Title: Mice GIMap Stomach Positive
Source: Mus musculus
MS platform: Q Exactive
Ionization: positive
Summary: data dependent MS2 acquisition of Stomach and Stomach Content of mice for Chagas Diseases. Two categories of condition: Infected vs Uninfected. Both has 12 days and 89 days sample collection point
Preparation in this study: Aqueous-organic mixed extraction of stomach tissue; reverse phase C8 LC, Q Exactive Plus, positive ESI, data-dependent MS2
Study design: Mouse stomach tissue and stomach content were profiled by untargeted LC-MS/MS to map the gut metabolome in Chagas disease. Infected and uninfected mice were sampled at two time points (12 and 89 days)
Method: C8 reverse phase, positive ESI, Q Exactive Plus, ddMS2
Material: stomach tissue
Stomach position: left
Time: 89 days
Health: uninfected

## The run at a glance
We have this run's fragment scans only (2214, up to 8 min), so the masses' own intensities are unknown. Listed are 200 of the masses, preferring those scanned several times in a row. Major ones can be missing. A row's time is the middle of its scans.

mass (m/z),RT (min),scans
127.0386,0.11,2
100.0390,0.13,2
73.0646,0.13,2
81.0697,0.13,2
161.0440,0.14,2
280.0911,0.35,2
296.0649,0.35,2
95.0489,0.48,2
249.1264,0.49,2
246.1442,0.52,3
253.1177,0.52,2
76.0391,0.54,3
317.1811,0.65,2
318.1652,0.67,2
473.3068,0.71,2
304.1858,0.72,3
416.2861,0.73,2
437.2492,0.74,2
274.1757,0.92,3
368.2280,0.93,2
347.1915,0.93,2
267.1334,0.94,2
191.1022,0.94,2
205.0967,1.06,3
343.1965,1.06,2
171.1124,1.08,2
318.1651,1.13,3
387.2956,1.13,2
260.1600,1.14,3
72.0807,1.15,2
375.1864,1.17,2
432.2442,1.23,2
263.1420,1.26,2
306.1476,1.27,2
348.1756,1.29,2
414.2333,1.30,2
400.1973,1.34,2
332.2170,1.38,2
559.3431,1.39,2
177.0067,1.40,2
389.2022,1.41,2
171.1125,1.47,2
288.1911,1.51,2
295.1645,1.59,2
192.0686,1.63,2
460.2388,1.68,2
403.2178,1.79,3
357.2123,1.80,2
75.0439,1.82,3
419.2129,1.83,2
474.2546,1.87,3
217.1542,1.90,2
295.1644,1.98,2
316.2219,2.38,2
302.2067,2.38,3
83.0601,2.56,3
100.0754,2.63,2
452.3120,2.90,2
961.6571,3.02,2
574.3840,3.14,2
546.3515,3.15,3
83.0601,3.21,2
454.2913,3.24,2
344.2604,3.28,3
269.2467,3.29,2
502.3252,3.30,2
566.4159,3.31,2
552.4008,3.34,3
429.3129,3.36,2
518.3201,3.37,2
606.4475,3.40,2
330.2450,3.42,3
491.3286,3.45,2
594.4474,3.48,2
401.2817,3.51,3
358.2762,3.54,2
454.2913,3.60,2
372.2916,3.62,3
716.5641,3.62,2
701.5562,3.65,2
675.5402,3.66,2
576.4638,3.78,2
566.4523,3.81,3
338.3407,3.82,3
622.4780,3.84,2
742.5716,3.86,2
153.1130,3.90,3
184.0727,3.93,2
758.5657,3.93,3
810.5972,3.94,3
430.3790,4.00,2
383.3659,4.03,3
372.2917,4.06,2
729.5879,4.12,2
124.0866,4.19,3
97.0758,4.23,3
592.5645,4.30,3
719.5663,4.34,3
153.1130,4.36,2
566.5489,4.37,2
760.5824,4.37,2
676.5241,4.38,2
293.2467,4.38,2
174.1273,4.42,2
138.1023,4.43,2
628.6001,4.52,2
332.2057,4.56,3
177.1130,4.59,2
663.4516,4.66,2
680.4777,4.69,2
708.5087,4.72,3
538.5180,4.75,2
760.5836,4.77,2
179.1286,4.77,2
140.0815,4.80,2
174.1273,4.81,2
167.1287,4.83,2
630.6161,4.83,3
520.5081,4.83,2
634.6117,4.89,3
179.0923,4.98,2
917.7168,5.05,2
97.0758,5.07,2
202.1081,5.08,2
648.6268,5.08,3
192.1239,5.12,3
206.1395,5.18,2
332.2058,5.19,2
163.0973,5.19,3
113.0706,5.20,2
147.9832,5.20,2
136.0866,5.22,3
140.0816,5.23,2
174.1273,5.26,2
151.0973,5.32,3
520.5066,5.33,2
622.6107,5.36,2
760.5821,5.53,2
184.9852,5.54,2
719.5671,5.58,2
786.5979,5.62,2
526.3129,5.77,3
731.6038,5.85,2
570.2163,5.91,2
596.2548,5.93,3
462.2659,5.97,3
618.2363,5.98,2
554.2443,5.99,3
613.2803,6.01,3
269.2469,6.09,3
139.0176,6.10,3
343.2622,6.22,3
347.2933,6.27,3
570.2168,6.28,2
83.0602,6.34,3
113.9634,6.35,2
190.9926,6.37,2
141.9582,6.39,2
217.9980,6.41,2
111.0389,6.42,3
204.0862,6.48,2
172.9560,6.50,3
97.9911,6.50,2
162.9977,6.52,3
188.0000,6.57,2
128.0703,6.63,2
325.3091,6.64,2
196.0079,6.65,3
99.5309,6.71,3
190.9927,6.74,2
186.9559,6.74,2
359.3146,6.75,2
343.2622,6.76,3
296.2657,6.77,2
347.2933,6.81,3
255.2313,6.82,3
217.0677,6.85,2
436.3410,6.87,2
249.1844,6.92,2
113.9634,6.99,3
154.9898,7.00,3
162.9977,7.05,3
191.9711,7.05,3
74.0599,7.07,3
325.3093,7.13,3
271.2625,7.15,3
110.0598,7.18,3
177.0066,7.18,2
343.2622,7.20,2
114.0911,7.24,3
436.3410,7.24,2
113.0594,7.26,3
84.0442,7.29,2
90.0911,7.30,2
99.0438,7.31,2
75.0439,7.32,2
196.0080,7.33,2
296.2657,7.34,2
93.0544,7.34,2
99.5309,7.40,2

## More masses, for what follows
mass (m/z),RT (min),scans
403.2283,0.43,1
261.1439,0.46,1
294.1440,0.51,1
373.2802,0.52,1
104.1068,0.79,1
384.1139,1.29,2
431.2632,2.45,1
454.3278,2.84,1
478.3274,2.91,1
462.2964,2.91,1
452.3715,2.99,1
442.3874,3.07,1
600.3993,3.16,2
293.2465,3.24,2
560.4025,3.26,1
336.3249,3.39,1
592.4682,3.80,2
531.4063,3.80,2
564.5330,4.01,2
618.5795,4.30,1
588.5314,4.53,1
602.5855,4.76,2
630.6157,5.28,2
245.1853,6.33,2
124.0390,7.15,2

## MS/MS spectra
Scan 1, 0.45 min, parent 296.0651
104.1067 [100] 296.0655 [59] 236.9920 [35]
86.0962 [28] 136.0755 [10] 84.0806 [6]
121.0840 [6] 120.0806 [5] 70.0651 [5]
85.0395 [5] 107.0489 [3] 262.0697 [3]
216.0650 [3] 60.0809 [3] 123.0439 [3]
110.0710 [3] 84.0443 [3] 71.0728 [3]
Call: Glycero-3-phosphocholine, C[N+](C)(C)CCOP(=O)([O-])OCC(O)CO; C8H20NO6P, [M+K]+. No standard was run. (p = 0.91). Class: Glycerophospholipids.
Peak assignments:
70.0651 C4H8N+
84.0806 C5H10N+
86.0962 C5H12N+
104.1067 C5H14NO+ choline
120.0806 C8H10N+
136.0755 C8H10NO+
236.9920 C5H11KO6P+
296.0655 precursor
Candidates for C8H20NO6P [M+K]+, with the chance of each:
Glycero-3-phosphocholine, C[N+](C)(C)CCOP(=O)([O-])OCC(O)CO, p=0.91
other, p=0.09

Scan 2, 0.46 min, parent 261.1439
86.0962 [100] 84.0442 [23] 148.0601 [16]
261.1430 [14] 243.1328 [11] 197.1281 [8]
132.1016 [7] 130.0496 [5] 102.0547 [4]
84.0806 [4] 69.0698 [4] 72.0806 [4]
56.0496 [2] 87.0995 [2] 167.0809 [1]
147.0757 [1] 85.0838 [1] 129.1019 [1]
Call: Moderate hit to Leu-Glu, CC(C)CC(N)C(=O)NC(CCC(=O)O)C(=O)O; C11H20N2O5 as [M+H]+. The formula is firmer than the structure. Class: Organic acids and derivatives / Carboxylic acids and derivatives.
Peak assignments:
69.0698 C5H9+
72.0806 C4H10N+
84.0442 C4H6NO+
84.0806 C5H10N+
86.0962 C5H12N+
102.0547 C4H8NO2+
129.1019 C6H13N2O+
130.0496 C5H8NO3+
147.0757 C5H11N2O3+
148.0601 C5H10NO4+
243.1328 C11H19N2O4+
261.1430 precursor

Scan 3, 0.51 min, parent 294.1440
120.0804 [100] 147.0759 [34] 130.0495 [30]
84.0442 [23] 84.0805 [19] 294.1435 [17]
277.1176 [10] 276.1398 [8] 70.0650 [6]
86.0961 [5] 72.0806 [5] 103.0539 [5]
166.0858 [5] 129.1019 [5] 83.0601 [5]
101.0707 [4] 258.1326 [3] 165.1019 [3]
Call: Tentative: Phe-Gln (C14H19N3O4, [M+H]+), NC(=O)CCC(NC(=O)C(N)Cc1ccccc1)C(=O)O, or a close isomer. (Organic acids and derivatives / Carboxylic acids and derivatives).
Peak assignments:
84.0442 C4H6NO+
84.0805 C5H10N+
86.0961 C5H12N+
101.0707 C4H9N2O+
120.0804 C8H10N+
129.1019 C6H13N2O+
130.0495 C5H8NO3+
147.0759 C5H11N2O3+
165.1019 C9H13N2O+
277.1176 C14H17N2O4+
294.1435 precursor

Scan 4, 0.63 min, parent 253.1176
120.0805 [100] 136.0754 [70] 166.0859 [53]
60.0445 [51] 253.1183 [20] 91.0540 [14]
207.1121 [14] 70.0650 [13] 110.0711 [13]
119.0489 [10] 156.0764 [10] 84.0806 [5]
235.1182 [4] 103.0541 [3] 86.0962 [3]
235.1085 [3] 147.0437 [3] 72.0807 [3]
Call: Level 3: C12H16N2O4 | [M+H]+ | Ser-phe or isomer | NC(CO)C(=O)NC(Cc1ccccc1)C(=O)O. Class: Carboxylic acids and derivatives.
Peak assignments:
60.0445 C2H6NO+
70.0650 C4H8N+
72.0807 C4H10N+
84.0806 C5H10N+
86.0962 C5H12N+
120.0805 C8H10N+
136.0754 C8H10NO+
166.0859 C9H12NO2+
207.1121 C11H15N2O2+
253.1183 precursor

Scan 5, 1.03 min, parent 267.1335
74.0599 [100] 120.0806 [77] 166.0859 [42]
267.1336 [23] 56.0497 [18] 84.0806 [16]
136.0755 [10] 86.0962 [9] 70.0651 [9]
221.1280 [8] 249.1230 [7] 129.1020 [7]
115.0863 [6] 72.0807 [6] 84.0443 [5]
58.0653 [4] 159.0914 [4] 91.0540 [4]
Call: Putatively H-Thr-Phe-OH (C13H18N2O4, [M+H]+): CC(O)C(N)C(=O)NC(Cc1ccccc1)C(=O)O. Compound class: Carboxylic acids and derivatives.
Peak assignments:
56.0497 C3H6N+
58.0653 C3H8N+
70.0651 C4H8N+
72.0807 C4H10N+
74.0599 C3H8NO+
84.0443 C4H6NO+
84.0806 C5H10N+
86.0962 C5H12N+
91.0540 C7H7+ benzyl/tropylium
120.0806 C8H10N+ phenylalanine immonium
129.1020 C6H13N2O+
136.0755 C8H10NO+
166.0859 C9H12NO2+
221.1280 C12H17N2O2+
249.1230 C13H17N2O3+
267.1336 precursor

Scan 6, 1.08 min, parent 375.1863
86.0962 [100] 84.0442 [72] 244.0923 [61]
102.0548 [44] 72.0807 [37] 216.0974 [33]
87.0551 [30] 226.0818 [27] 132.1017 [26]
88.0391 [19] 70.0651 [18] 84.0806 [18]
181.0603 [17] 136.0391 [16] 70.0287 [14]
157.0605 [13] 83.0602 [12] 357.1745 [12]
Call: [M+H]+ of C15H26N4O7; a weak lead is Asn-Glu-Ile, CCC(C)C(NC(=O)C(CCC(=O)O)NC(=O)C(N)CC(N)=O)C(=O)O or something close to it. (p = 0.52). Class: Polypeptides.
Peak assignments:
70.0287 C3H4NO+
70.0651 C4H8N+
72.0807 C4H10N+
83.0602 C4H7N2+
84.0442 C4H6NO+
84.0806 C5H10N+
86.0962 C5H12N+
87.0551 C3H7N2O+
88.0391 C3H6NO2+
102.0548 C4H8NO2+
132.1017 C6H14NO2+
136.0391 C7H6NO2+
157.0605 C6H9N2O3+
181.0603 C8H9N2O3+
216.0974 C8H14N3O4+
226.0818 C9H12N3O4+
244.0923 C9H14N3O5+
Candidates for C15H26N4O7 [M+H]+, with the chance of each:
Asn-Glu-Ile, CCC(C)C(NC(=O)C(CCC(=O)O)NC(=O)C(N)CC(N)=O)C(=O)O, p=0.34
Asn-Glu-Leu, CC(C)CC(NC(=O)C(CCC(=O)O)NC(=O)C(N)CC(N)=O)C(=O)O, p=0.03
other, p=0.63

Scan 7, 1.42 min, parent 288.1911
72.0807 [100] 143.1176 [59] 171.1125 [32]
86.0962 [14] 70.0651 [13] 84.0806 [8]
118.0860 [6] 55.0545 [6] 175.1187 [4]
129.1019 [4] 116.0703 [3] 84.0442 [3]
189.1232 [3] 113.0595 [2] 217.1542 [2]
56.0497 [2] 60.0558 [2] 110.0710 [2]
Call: [M+H]+ of C13H25N3O4; a weak lead is Val-Ala-Val, CC(NC(=O)C(N)C(C)C)C(=O)NC(C(=O)O)C(C)C or something close to it. (p = 0.52). Class: Polypeptides.
Peak assignments:
55.0545 C4H7+
70.0651 C4H8N+
72.0807 C4H10N+
84.0806 C5H10N+
86.0962 C5H12N+
118.0860 C5H12NO2+
129.1019 C6H13N2O+
143.1176 C7H15N2O+
171.1125 C8H15N2O2+

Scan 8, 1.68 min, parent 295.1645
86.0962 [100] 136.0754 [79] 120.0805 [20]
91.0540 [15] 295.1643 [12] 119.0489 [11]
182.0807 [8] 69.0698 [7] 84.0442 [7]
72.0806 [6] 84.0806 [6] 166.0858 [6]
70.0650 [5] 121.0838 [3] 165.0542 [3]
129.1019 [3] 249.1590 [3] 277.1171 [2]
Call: [M+H]+ of C15H22N2O4; a weak lead is H-Leu-Tyr-OH, CC(C)CC(N)C(=O)NC(Cc1ccc(O)cc1)C(=O)O or something close to it. (p = 0.55). Class: Carboxylic acids and derivatives.
Peak assignments:
69.0698 C5H9+
70.0650 C4H8N+
72.0806 C4H10N+
84.0442 C4H6NO+
84.0806 C5H10N+
86.0962 C5H12N+
91.0540 C7H7+
119.0489 C8H7O+
120.0805 C8H10N+
136.0754 C8H10NO+
166.0858 C9H12NO2+
182.0807 C9H12NO3+
295.1643 precursor

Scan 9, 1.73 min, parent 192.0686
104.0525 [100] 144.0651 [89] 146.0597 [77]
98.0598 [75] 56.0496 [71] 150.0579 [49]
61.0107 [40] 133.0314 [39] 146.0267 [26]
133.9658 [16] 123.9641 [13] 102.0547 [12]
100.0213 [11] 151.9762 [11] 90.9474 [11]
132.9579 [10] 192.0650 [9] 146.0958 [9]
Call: C7H13NO3S, seen as [M+H]+. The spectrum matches N-acetyl-dl-methionine, CSCCC(NC(C)=O)C(=O)O (MSI level 2). Belongs to Organic acids and derivatives / Carboxylic acids and derivatives.
Peak assignments:
56.0496 C3H6N+
61.0107 C2H5S+
98.0598 C5H8NO+
100.0213 C4H6NS+
102.0547 C4H8NO2+
104.0525 C4H10NS+
133.0314 C5H9O2S+
144.0651 C6H10NO3+
146.0267 C5H8NO2S+
150.0579 C5H12NO2S+

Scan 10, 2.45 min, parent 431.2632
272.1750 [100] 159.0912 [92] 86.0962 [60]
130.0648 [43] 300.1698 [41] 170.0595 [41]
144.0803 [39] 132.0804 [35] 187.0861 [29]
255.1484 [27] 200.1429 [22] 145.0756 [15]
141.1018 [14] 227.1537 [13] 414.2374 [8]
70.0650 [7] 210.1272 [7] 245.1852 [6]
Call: [M+H]+ of C23H34N4O4; a weak lead is CCC(C)C(NC(=O)C(N)Cc1c[nH]c2ccccc12)C(=O)NC(CC(C)C)C(=O)O or something close to it. (p = 0.53).
Peak assignments:
70.0650 C4H8N+
86.0962 C5H12N+
130.0648 C9H8N+
132.0804 C9H10N+
141.1018 C7H13N2O+
144.0803 C10H10N+
145.0756 C9H9N2+
159.0912 C10H11N2+
170.0595 C11H8NO+
187.0861 C11H11N2O+
200.1429 C14H18N+
210.1272 C15H16N+
227.1537 C15H19N2+
245.1852 C12H25N2O3+
255.1484 C16H19N2O+
272.1750 C16H22N3O+
300.1698 C17H22N3O2+
414.2374 C23H32N3O4+
Candidates for C23H34N4O4 [M+H]+, with the chance of each:
CCC(C)C(NC(=O)C(N)Cc1c[nH]c2ccccc12)C(=O)NC(CC(C)C)C(=O)O, p=0.13
CCC(C)C(NC(=O)C(CC(C)C)NC(=O)C(N)Cc1c[nH]c2ccccc12)C(=O)O, p=0.11
CCC(C)C(NC(=O)C(NC(=O)C(N)Cc1c[nH]c2ccccc12)C(C)CC)C(=O)O, p=0.09
CC(C)CC(NC(=O)C(CC(C)C)NC(=O)C(N)Cc1c[nH]c2ccccc12)C(=O)O, p=0.09
other, p=0.58

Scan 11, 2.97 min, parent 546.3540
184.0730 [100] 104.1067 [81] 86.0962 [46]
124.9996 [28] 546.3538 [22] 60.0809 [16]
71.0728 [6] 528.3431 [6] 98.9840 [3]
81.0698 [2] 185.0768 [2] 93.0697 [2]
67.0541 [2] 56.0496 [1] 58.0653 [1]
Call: LPC 20:3, C28H52NO7P, [M+H]+; lysophosphatidylcholine by its class-specific fragments.
Peak assignments:
60.0809 C3H10N+
86.0962 C5H12N+
104.1067 C5H14NO+
124.9996 C2H6O4P+
184.0730 C5H15NO4P+
528.3431 C28H51NO6P+
546.3538 precursor

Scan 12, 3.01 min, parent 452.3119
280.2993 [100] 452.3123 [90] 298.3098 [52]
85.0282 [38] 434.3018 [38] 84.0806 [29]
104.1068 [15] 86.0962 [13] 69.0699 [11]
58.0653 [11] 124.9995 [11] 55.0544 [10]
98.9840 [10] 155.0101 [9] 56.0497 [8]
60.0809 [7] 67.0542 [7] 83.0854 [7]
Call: [M+H]+ of LPE O-17:1, C22H46NO6P. (p = 0.94).
Peak assignments:
55.0544 C4H7+
56.0497 C3H6N+
58.0653 C3H8N+
60.0809 C3H10N+
67.0542 C5H7+
69.0699 C5H9+
83.0854 C6H11+
84.0806 C5H10N+
85.0282 C4H5O2+
86.0962 C5H12N+
98.9840 H4O4P+
104.1068 C5H14NO+
124.9995 C2H6O4P+
155.0101 C3H8O5P+
280.2993 C19H38N+
298.3098 C19H40NO+
434.3018 C22H45NO5P+
452.3123 precursor

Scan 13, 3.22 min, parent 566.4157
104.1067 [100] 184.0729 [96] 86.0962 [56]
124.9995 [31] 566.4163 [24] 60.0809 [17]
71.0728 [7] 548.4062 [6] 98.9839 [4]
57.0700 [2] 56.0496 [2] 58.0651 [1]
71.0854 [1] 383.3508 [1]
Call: Level 3: LPC 21:0 | C29H60NO7P | [M+H]+. Branching and the place of the chain on the backbone are not determined.
Peak assignments:
60.0809 C3H10N+
86.0962 C5H12N+
98.9839 H4O4P+
104.1067 C5H14NO+
124.9995 C2H6O4P+
184.0729 C5H15NO4P+
548.4062 C29H59NO6P+
566.4163 precursor

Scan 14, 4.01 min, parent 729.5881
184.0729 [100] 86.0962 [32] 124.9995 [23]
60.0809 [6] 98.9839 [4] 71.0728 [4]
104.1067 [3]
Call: Level 3: SM 36:2;O2 | C41H81N2O6P | [M+H]+.
Peak assignments:
60.0809 C3H10N+
86.0962 C5H12N+
98.9839 H4O4P+
124.9995 C2H6O4P+
184.0729 C5H15NO4P+

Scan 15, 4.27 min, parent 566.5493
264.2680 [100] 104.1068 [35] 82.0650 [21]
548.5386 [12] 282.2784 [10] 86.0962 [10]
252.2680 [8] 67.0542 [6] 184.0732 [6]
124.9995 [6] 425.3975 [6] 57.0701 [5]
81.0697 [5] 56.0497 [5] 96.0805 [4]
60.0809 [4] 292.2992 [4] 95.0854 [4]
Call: [M+H]+ of Cer 18:1;O2/18:0, C36H71NO3 (rule-based lipid annotation).
Peak assignments:
56.0497 C3H6N+
57.0701 C4H9+
67.0542 C5H7+
81.0697 C6H9+
82.0650 C5H8N+
95.0854 C7H11+
96.0805 C6H10N+
252.2680 C17H34N+
264.2680 C18H34N+
282.2784 C18H36NO+
292.2992 C20H38N+
425.3975 C27H53O3+
548.5386 C36H70NO2+

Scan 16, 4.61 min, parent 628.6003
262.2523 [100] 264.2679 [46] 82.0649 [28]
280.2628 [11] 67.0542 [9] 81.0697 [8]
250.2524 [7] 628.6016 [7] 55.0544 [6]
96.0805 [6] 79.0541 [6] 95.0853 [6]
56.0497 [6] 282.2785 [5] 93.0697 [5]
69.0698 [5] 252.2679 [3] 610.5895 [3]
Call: [M+H-H2O]+ of Cer 42:3;O2, C42H79NO3 (rule-based lipid annotation).
Peak assignments:
55.0544 C4H7+
56.0497 C3H6N+
67.0542 C5H7+
69.0698 C5H9+
79.0541 C6H7+
81.0697 C6H9+
82.0649 C5H8N+
93.0697 C7H9+
95.0853 C7H11+
96.0805 C6H10N+
250.2524 C17H32N+
262.2523 C18H32N+
264.2679 C18H34N+
280.2628 C18H34NO+
282.2785 C18H36NO+
628.6016 precursor

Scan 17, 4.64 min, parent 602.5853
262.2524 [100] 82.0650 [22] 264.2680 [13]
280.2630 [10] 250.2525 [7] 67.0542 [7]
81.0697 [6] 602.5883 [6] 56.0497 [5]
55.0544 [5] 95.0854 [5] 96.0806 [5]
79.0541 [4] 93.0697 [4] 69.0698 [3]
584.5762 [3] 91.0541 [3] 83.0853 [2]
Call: Tentatively the lipid Cer 40:2;O2 (C40H77NO3, [M+H-H2O]+). (p = 0.67).
Peak assignments:
55.0544 C4H7+
56.0497 C3H6N+
67.0542 C5H7+
79.0541 C6H7+
81.0697 C6H9+
82.0650 C5H8N+
93.0697 C7H9+
95.0854 C7H11+
96.0806 C6H10N+
250.2525 C17H32N+
262.2524 C18H32N+
264.2680 C18H34N+
280.2630 C18H34NO+
602.5883 precursor

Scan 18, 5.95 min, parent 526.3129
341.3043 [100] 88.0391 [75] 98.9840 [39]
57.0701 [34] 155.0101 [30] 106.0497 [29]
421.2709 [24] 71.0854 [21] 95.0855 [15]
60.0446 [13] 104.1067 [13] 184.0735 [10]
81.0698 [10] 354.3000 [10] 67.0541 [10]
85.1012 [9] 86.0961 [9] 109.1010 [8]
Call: [M+H]+ of LPS 18:0, C24H48NO9P. (p = 0.94).
Peak assignments:
57.0701 C4H9+
60.0446 C2H6NO+
67.0541 C5H7+
71.0854 C5H11+
81.0698 C6H9+
85.1012 C6H13+
86.0961 C5H12N+
88.0391 C3H6NO2+
95.0855 C7H11+
98.9840 H4O4P+
104.1067 C5H14NO+
106.0497 C3H8NO3+
109.1010 C8H13+
155.0101 C3H8O5P+
184.0735 C5H15NO4P+
341.3043 C21H41O3+
354.3000 C21H40NO3+
421.2709 C21H42O6P+

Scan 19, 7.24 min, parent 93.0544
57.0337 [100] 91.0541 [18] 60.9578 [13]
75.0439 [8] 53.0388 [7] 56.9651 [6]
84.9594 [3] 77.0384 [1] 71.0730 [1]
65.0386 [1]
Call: [M+H]+ of C3H8O3; a weak lead is Glycerol, OCC(O)CO or something close to it. (p = 0.51). Class: Organooxygen compounds.
Peak assignments:
57.0337 C3H5O+
75.0439 C3H7O2+
Candidates for C3H8O3 [M+H]+, with the chance of each:
Glycerol, OCC(O)CO, p=0.49
other, p=0.51

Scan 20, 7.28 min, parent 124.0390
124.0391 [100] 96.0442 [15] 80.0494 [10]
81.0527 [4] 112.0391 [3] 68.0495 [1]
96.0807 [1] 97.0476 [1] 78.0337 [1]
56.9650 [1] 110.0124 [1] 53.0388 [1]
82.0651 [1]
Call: Formula C6H5NO2, ion [M+H]+. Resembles nicotinic acid (OC(=O)c1cccnc1) but not peak for peak; possibly an isomer. The isomer Isonicotinic acid (O=C(O)c1ccncc1) fits about as well. Class: Organoheterocyclic compounds > Pyridines and derivatives.
Peak assignments:
53.0388 C4H5+
68.0495 C4H6N+
78.0337 C5H4N+
80.0494 C5H6N+
96.0442 C5H6NO+
124.0391 precursor

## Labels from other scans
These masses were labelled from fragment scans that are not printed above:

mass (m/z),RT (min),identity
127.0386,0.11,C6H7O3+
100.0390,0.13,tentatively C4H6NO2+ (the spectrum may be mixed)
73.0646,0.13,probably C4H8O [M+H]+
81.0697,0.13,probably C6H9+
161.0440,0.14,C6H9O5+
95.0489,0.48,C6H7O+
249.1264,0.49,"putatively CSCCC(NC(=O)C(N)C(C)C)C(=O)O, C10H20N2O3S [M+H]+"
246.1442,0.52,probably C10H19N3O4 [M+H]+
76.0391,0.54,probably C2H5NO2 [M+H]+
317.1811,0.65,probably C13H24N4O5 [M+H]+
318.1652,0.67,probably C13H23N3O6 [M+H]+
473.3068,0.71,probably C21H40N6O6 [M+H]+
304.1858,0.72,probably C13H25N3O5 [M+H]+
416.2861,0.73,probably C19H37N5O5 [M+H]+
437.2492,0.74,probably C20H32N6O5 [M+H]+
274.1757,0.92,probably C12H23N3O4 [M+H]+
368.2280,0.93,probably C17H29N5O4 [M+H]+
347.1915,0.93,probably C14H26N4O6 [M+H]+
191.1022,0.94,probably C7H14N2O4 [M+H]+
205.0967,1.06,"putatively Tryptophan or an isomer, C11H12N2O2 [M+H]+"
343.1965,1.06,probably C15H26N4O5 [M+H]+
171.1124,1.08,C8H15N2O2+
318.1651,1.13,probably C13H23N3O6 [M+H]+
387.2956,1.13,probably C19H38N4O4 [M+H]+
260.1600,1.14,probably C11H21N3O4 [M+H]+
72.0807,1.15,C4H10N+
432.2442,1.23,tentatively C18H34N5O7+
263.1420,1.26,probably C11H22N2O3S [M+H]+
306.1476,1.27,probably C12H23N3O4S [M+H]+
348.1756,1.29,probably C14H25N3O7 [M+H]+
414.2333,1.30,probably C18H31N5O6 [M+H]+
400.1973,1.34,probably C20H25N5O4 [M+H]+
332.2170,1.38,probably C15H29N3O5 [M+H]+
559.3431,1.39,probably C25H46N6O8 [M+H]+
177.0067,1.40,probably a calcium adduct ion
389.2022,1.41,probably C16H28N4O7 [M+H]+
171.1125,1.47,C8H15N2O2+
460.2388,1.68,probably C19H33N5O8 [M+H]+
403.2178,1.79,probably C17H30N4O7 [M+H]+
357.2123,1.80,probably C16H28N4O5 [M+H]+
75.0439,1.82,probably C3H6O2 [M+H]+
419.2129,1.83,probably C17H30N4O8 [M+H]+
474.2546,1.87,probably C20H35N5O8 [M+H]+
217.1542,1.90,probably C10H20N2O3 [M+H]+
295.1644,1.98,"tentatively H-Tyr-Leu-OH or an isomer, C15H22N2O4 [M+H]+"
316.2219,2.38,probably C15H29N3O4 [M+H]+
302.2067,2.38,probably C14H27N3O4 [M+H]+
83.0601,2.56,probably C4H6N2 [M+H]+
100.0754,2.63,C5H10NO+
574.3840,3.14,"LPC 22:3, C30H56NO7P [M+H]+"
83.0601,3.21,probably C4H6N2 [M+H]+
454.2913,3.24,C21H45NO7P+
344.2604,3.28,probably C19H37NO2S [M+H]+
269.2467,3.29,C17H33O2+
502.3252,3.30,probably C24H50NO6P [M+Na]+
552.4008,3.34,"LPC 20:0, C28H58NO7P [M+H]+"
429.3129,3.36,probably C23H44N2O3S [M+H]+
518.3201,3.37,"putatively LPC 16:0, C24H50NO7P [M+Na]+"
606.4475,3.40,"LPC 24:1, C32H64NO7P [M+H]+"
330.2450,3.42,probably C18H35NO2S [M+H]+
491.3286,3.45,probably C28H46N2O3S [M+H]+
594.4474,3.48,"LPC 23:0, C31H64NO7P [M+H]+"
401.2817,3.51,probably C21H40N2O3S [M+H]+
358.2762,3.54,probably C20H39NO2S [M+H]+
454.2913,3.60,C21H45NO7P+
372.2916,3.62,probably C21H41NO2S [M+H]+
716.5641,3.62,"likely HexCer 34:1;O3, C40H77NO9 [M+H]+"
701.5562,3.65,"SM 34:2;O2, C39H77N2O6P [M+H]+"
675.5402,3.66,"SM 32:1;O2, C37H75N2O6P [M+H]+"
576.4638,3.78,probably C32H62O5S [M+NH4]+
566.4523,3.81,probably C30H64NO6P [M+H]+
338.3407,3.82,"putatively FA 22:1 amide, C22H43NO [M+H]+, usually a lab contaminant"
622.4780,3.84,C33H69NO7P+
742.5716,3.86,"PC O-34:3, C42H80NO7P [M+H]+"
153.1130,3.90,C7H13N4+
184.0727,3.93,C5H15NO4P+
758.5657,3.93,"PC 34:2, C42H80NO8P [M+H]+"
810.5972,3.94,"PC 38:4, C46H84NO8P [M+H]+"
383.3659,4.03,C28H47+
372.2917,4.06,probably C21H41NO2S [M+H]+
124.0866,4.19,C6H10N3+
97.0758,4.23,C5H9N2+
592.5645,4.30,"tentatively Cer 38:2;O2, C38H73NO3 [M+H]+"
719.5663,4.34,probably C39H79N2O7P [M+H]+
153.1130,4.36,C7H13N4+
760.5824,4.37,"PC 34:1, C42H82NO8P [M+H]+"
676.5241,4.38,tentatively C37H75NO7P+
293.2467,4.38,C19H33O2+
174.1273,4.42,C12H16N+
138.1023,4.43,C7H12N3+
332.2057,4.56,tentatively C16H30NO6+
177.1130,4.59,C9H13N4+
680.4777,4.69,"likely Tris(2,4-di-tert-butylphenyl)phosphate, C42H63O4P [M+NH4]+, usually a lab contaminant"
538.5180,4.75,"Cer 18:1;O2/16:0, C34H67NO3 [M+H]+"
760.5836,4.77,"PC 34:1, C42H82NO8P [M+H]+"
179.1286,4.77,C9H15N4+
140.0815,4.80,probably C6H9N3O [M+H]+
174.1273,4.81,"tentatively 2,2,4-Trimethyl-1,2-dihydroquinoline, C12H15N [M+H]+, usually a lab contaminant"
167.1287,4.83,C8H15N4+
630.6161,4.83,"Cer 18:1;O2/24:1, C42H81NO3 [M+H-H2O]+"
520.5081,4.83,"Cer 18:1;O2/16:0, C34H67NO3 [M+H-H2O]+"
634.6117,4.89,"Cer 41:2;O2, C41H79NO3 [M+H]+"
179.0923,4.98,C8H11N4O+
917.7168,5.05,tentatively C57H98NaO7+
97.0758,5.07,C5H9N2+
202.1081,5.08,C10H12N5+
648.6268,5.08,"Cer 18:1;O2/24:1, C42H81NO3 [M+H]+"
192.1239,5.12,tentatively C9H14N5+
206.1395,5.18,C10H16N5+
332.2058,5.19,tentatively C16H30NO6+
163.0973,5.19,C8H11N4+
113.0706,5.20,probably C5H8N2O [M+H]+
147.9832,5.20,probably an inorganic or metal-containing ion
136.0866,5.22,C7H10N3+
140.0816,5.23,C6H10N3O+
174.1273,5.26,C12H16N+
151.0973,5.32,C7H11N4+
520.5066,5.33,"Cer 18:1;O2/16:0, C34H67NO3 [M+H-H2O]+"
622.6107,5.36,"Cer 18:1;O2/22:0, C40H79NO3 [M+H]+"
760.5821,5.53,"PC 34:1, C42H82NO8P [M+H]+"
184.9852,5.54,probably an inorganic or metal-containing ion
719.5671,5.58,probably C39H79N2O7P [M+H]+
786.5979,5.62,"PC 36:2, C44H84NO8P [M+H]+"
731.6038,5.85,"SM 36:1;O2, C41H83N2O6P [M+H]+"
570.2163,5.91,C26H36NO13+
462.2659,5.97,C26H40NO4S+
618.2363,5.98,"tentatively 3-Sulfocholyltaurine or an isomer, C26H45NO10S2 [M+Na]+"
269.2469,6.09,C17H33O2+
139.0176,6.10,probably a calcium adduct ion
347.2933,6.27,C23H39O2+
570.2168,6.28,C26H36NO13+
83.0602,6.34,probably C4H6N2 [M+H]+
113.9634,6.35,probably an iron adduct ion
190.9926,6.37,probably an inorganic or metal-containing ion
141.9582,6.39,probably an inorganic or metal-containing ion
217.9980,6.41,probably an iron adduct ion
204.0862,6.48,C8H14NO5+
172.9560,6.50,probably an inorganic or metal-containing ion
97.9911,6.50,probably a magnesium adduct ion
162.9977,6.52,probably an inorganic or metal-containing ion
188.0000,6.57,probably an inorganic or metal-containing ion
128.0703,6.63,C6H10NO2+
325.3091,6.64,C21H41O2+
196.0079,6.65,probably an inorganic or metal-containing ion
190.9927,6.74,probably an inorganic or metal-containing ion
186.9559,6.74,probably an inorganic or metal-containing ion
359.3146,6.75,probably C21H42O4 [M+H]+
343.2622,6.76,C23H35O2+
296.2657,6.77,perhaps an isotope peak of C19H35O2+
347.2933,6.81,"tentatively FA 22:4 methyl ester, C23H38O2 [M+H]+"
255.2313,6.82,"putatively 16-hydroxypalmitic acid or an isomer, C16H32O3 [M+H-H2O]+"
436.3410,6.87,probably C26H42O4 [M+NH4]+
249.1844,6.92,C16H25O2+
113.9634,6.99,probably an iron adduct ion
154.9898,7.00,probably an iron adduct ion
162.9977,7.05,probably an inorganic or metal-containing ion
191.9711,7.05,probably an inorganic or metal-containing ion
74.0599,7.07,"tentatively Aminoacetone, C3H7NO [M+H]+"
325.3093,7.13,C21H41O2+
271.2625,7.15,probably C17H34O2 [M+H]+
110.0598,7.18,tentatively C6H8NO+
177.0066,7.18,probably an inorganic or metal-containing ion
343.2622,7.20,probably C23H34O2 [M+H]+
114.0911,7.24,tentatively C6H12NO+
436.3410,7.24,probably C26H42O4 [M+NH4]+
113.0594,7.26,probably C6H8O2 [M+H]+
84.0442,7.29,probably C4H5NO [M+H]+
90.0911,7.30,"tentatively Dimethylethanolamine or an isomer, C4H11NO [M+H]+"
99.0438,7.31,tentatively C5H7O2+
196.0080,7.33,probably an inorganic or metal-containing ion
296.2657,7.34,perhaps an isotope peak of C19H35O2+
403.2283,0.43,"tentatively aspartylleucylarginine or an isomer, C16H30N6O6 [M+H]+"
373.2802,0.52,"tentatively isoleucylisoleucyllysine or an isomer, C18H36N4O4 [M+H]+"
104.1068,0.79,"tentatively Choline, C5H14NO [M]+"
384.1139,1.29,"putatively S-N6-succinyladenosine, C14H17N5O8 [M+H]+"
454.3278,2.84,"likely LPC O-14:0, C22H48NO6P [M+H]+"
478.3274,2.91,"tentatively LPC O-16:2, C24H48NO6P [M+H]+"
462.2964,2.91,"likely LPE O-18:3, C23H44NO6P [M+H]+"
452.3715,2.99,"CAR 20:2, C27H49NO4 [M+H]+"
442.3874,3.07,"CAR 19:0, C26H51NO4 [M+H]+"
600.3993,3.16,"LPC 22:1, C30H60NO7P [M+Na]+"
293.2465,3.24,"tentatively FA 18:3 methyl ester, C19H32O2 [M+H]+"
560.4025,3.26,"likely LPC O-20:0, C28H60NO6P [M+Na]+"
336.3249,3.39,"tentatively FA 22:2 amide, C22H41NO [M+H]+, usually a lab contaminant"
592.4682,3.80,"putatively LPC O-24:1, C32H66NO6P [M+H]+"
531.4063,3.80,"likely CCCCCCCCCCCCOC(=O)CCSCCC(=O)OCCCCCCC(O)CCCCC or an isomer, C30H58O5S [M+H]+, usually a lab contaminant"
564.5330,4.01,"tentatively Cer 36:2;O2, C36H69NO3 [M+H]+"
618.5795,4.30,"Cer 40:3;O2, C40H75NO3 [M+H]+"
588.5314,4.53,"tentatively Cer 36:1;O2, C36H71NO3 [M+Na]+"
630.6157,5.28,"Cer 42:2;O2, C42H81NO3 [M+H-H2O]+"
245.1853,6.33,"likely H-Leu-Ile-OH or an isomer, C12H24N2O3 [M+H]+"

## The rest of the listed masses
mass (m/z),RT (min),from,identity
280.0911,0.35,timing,probably [M+Na]+ of the molecule that gives 296.0649 (Glycero-3-phosphocholine)
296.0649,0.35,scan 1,"Glycero-3-phosphocholine, C8H20NO6P [M+K]+"
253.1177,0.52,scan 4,"tentatively Ser-phe or an isomer, C12H16N2O4 [M+H]+"
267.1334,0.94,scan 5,"putatively H-Thr-Phe-OH, C13H18N2O4 [M+H]+"
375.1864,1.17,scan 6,"tentatively Asn-Glu-Ile or an isomer, C15H26N4O7 [M+H]+"
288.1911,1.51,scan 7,"tentatively Val-Ala-Val or an isomer, C13H25N3O4 [M+H]+"
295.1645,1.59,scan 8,"tentatively H-Leu-Tyr-OH or an isomer, C15H22N2O4 [M+H]+"
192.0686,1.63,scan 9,"putatively N-acetyl-dl-methionine, C7H13NO3S [M+H]+"
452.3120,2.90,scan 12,"LPE O-17:1, C22H46NO6P [M+H]+"
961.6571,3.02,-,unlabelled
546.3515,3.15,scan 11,"LPC 20:3, C28H52NO7P [M+H]+"
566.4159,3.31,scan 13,"LPC 21:0, C29H60NO7P [M+H]+"
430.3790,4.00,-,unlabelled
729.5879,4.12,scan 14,"SM 36:2;O2, C41H81N2O6P [M+H]+"
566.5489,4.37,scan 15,"Cer 18:1;O2/18:0, C36H71NO3 [M+H]+"
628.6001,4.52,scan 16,"Cer 42:3;O2, C42H79NO3 [M+H-H2O]+"
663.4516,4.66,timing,"probably [M+H]+ of the molecule that gives 680.4777 (likely Tris(2,4-di-tert-butylphenyl)phosphate), usually a lab contaminant"
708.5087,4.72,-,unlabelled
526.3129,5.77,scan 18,"LPS 18:0, C24H48NO9P [M+H]+"
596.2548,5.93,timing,probably [M+H]+ of the molecule that gives 618.2363 (tentatively 3-Sulfocholyltaurine or an isomer)
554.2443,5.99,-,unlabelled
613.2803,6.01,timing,probably [M+NH4]+ of the molecule that gives 618.2363 (tentatively 3-Sulfocholyltaurine or an isomer)
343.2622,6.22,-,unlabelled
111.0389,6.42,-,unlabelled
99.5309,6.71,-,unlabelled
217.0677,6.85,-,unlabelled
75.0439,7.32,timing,probably [M+H-H2O]+ of the molecule that gives 93.0544 (tentatively Glycerol or an isomer)
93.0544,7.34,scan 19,"tentatively Glycerol or an isomer, C3H8O3 [M+H]+"
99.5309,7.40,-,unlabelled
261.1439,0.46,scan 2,"tentatively Leu-Glu or an isomer, C11H20N2O5 [M+H]+"
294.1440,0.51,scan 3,"tentatively Phe-Gln or an isomer, C14H19N3O4 [M+H]+"
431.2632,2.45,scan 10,"tentatively CCC(C)C(NC(=O)C(N)Cc1c[nH]c2ccccc12)C(=O)NC(CC(C)C)C(=O)O or an isomer, C23H34N4O4 [M+H]+"
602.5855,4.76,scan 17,"tentatively Cer 40:2;O2, C40H77NO3 [M+H-H2O]+"
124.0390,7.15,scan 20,"tentatively nicotinic acid or an isomer, C6H5NO2 [M+H]+"

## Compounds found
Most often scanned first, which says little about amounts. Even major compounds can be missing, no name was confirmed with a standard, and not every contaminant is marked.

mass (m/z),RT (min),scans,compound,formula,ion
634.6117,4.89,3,Cer 41:2;O2,C41H79NO3,[M+H]+
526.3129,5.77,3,LPS 18:0,C24H48NO9P,[M+H]+
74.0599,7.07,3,tentatively Aminoacetone,C3H7NO,[M+H]+
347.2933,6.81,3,tentatively FA 22:4 methyl ester,C23H38O2,[M+H]+
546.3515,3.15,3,LPC 20:3,C28H52NO7P,[M+H]+
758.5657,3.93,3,PC 34:2,C42H80NO8P,[M+H]+
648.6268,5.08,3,Cer 18:1;O2/24:1,C42H81NO3,[M+H]+
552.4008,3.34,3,LPC 20:0,C28H58NO7P,[M+H]+
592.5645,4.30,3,tentatively Cer 38:2;O2,C38H73NO3,[M+H]+
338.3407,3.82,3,"putatively FA 22:1 amide, usually a lab contaminant",C22H43NO,[M+H]+
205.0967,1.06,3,putatively Tryptophan or an isomer,C11H12N2O2,[M+H]+
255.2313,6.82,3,putatively 16-hydroxypalmitic acid or an isomer,C16H32O3,[M+H-H2O]+
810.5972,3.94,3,PC 38:4,C46H84NO8P,[M+H]+
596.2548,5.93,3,tentatively 3-Sulfocholyltaurine or an isomer,C26H45NO10S2,probably [M+H]+
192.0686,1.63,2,putatively N-acetyl-dl-methionine,C7H13NO3S,[M+H]+
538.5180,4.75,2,Cer 18:1;O2/16:0,C34H67NO3,[M+H]+
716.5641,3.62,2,likely HexCer 34:1;O3,C40H77NO9,[M+H]+
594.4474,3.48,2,LPC 23:0,C31H64NO7P,[M+H]+
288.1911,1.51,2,tentatively Val-Ala-Val or an isomer,C13H25N3O4,[M+H]+
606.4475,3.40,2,LPC 24:1,C32H64NO7P,[M+H]+
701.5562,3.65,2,SM 34:2;O2,C39H77N2O6P,[M+H]+
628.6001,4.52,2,Cer 42:3;O2,C42H79NO3,[M+H-H2O]+
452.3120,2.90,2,LPE O-17:1,C22H46NO6P,[M+H]+
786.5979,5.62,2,PC 36:2,C44H84NO8P,[M+H]+
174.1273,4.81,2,"tentatively 2,2,4-Trimethyl-1,2-dihydroquinoline, usually a lab contaminant",C12H15N,[M+H]+
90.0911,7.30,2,tentatively Dimethylethanolamine or an isomer,C4H11NO,[M+H]+
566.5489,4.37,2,Cer 18:1;O2/18:0,C36H71NO3,[M+H]+
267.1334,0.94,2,putatively H-Thr-Phe-OH,C13H18N2O4,[M+H]+
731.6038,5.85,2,SM 36:1;O2,C41H83N2O6P,[M+H]+
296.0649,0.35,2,Glycero-3-phosphocholine,C8H20NO6P,[M+K]+
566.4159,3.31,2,LPC 21:0,C29H60NO7P,[M+H]+
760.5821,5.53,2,PC 34:1,C42H82NO8P,[M+H]+
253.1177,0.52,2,tentatively Ser-phe or an isomer,C12H16N2O4,[M+H]+
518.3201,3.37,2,putatively LPC 16:0,C24H50NO7P,[M+Na]+
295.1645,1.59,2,tentatively H-Leu-Tyr-OH or an isomer,C15H22N2O4,[M+H]+
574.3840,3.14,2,LPC 22:3,C30H56NO7P,[M+H]+
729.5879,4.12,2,SM 36:2;O2,C41H81N2O6P,[M+H]+
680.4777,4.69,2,"likely Tris(2,4-di-tert-butylphenyl)phosphate, usually a lab contaminant",C42H63O4P,[M+NH4]+
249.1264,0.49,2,putatively CSCCC(NC(=O)C(N)C(C)C)C(=O)O,C10H20N2O3S,[M+H]+
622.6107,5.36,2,Cer 18:1;O2/22:0,C40H79NO3,[M+H]+
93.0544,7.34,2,tentatively Glycerol or an isomer,C3H8O3,[M+H]+
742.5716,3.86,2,PC O-34:3,C42H80NO7P,[M+H]+
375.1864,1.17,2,tentatively Asn-Glu-Ile or an isomer,C15H26N4O7,[M+H]+
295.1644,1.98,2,tentatively H-Tyr-Leu-OH or an isomer,C15H22N2O4,[M+H]+
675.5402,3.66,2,SM 32:1;O2,C37H75N2O6P,[M+H]+
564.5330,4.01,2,tentatively Cer 36:2;O2,C36H69NO3,[M+H]+
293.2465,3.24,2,tentatively FA 18:3 methyl ester,C19H32O2,[M+H]+
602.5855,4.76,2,tentatively Cer 40:2;O2,C40H77NO3,[M+H-H2O]+
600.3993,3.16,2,LPC 22:1,C30H60NO7P,[M+Na]+
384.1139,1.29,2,putatively S-N6-succinyladenosine,C14H17N5O8,[M+H]+
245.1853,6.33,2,likely H-Leu-Ile-OH or an isomer,C12H24N2O3,[M+H]+
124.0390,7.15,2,tentatively nicotinic acid or an isomer,C6H5NO2,[M+H]+
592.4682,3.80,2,putatively LPC O-24:1,C32H66NO6P,[M+H]+
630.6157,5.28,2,Cer 42:2;O2,C42H81NO3,[M+H-H2O]+
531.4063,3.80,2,"likely CCCCCCCCCCCCOC(=O)CCSCCC(=O)OCCCCCCC(O)CCCCC or an isomer, usually a lab contaminant",C30H58O5S,[M+H]+
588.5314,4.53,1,tentatively Cer 36:1;O2,C36H71NO3,[M+Na]+
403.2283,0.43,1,tentatively aspartylleucylarginine or an isomer,C16H30N6O6,[M+H]+
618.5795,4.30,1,Cer 40:3;O2,C40H75NO3,[M+H]+
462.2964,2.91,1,likely LPE O-18:3,C23H44NO6P,[M+H]+
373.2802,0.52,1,tentatively isoleucylisoleucyllysine or an isomer,C18H36N4O4,[M+H]+
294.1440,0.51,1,tentatively Phe-Gln or an isomer,C14H19N3O4,[M+H]+
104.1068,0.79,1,tentatively Choline,C5H14NO,[M]+
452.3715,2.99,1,CAR 20:2,C27H49NO4,[M+H]+
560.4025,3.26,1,likely LPC O-20:0,C28H60NO6P,[M+Na]+
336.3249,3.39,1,"tentatively FA 22:2 amide, usually a lab contaminant",C22H41NO,[M+H]+
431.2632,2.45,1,tentatively CCC(C)C(NC(=O)C(N)Cc1c[nH]c2ccccc12)C(=O)NC(CC(C)C)C(=O)O or an isomer,C23H34N4O4,[M+H]+
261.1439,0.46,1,tentatively Leu-Glu or an isomer,C11H20N2O5,[M+H]+
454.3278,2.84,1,likely LPC O-14:0,C22H48NO6P,[M+H]+
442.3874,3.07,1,CAR 19:0,C26H51NO4,[M+H]+
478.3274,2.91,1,tentatively LPC O-16:2,C24H48NO6P,[M+H]+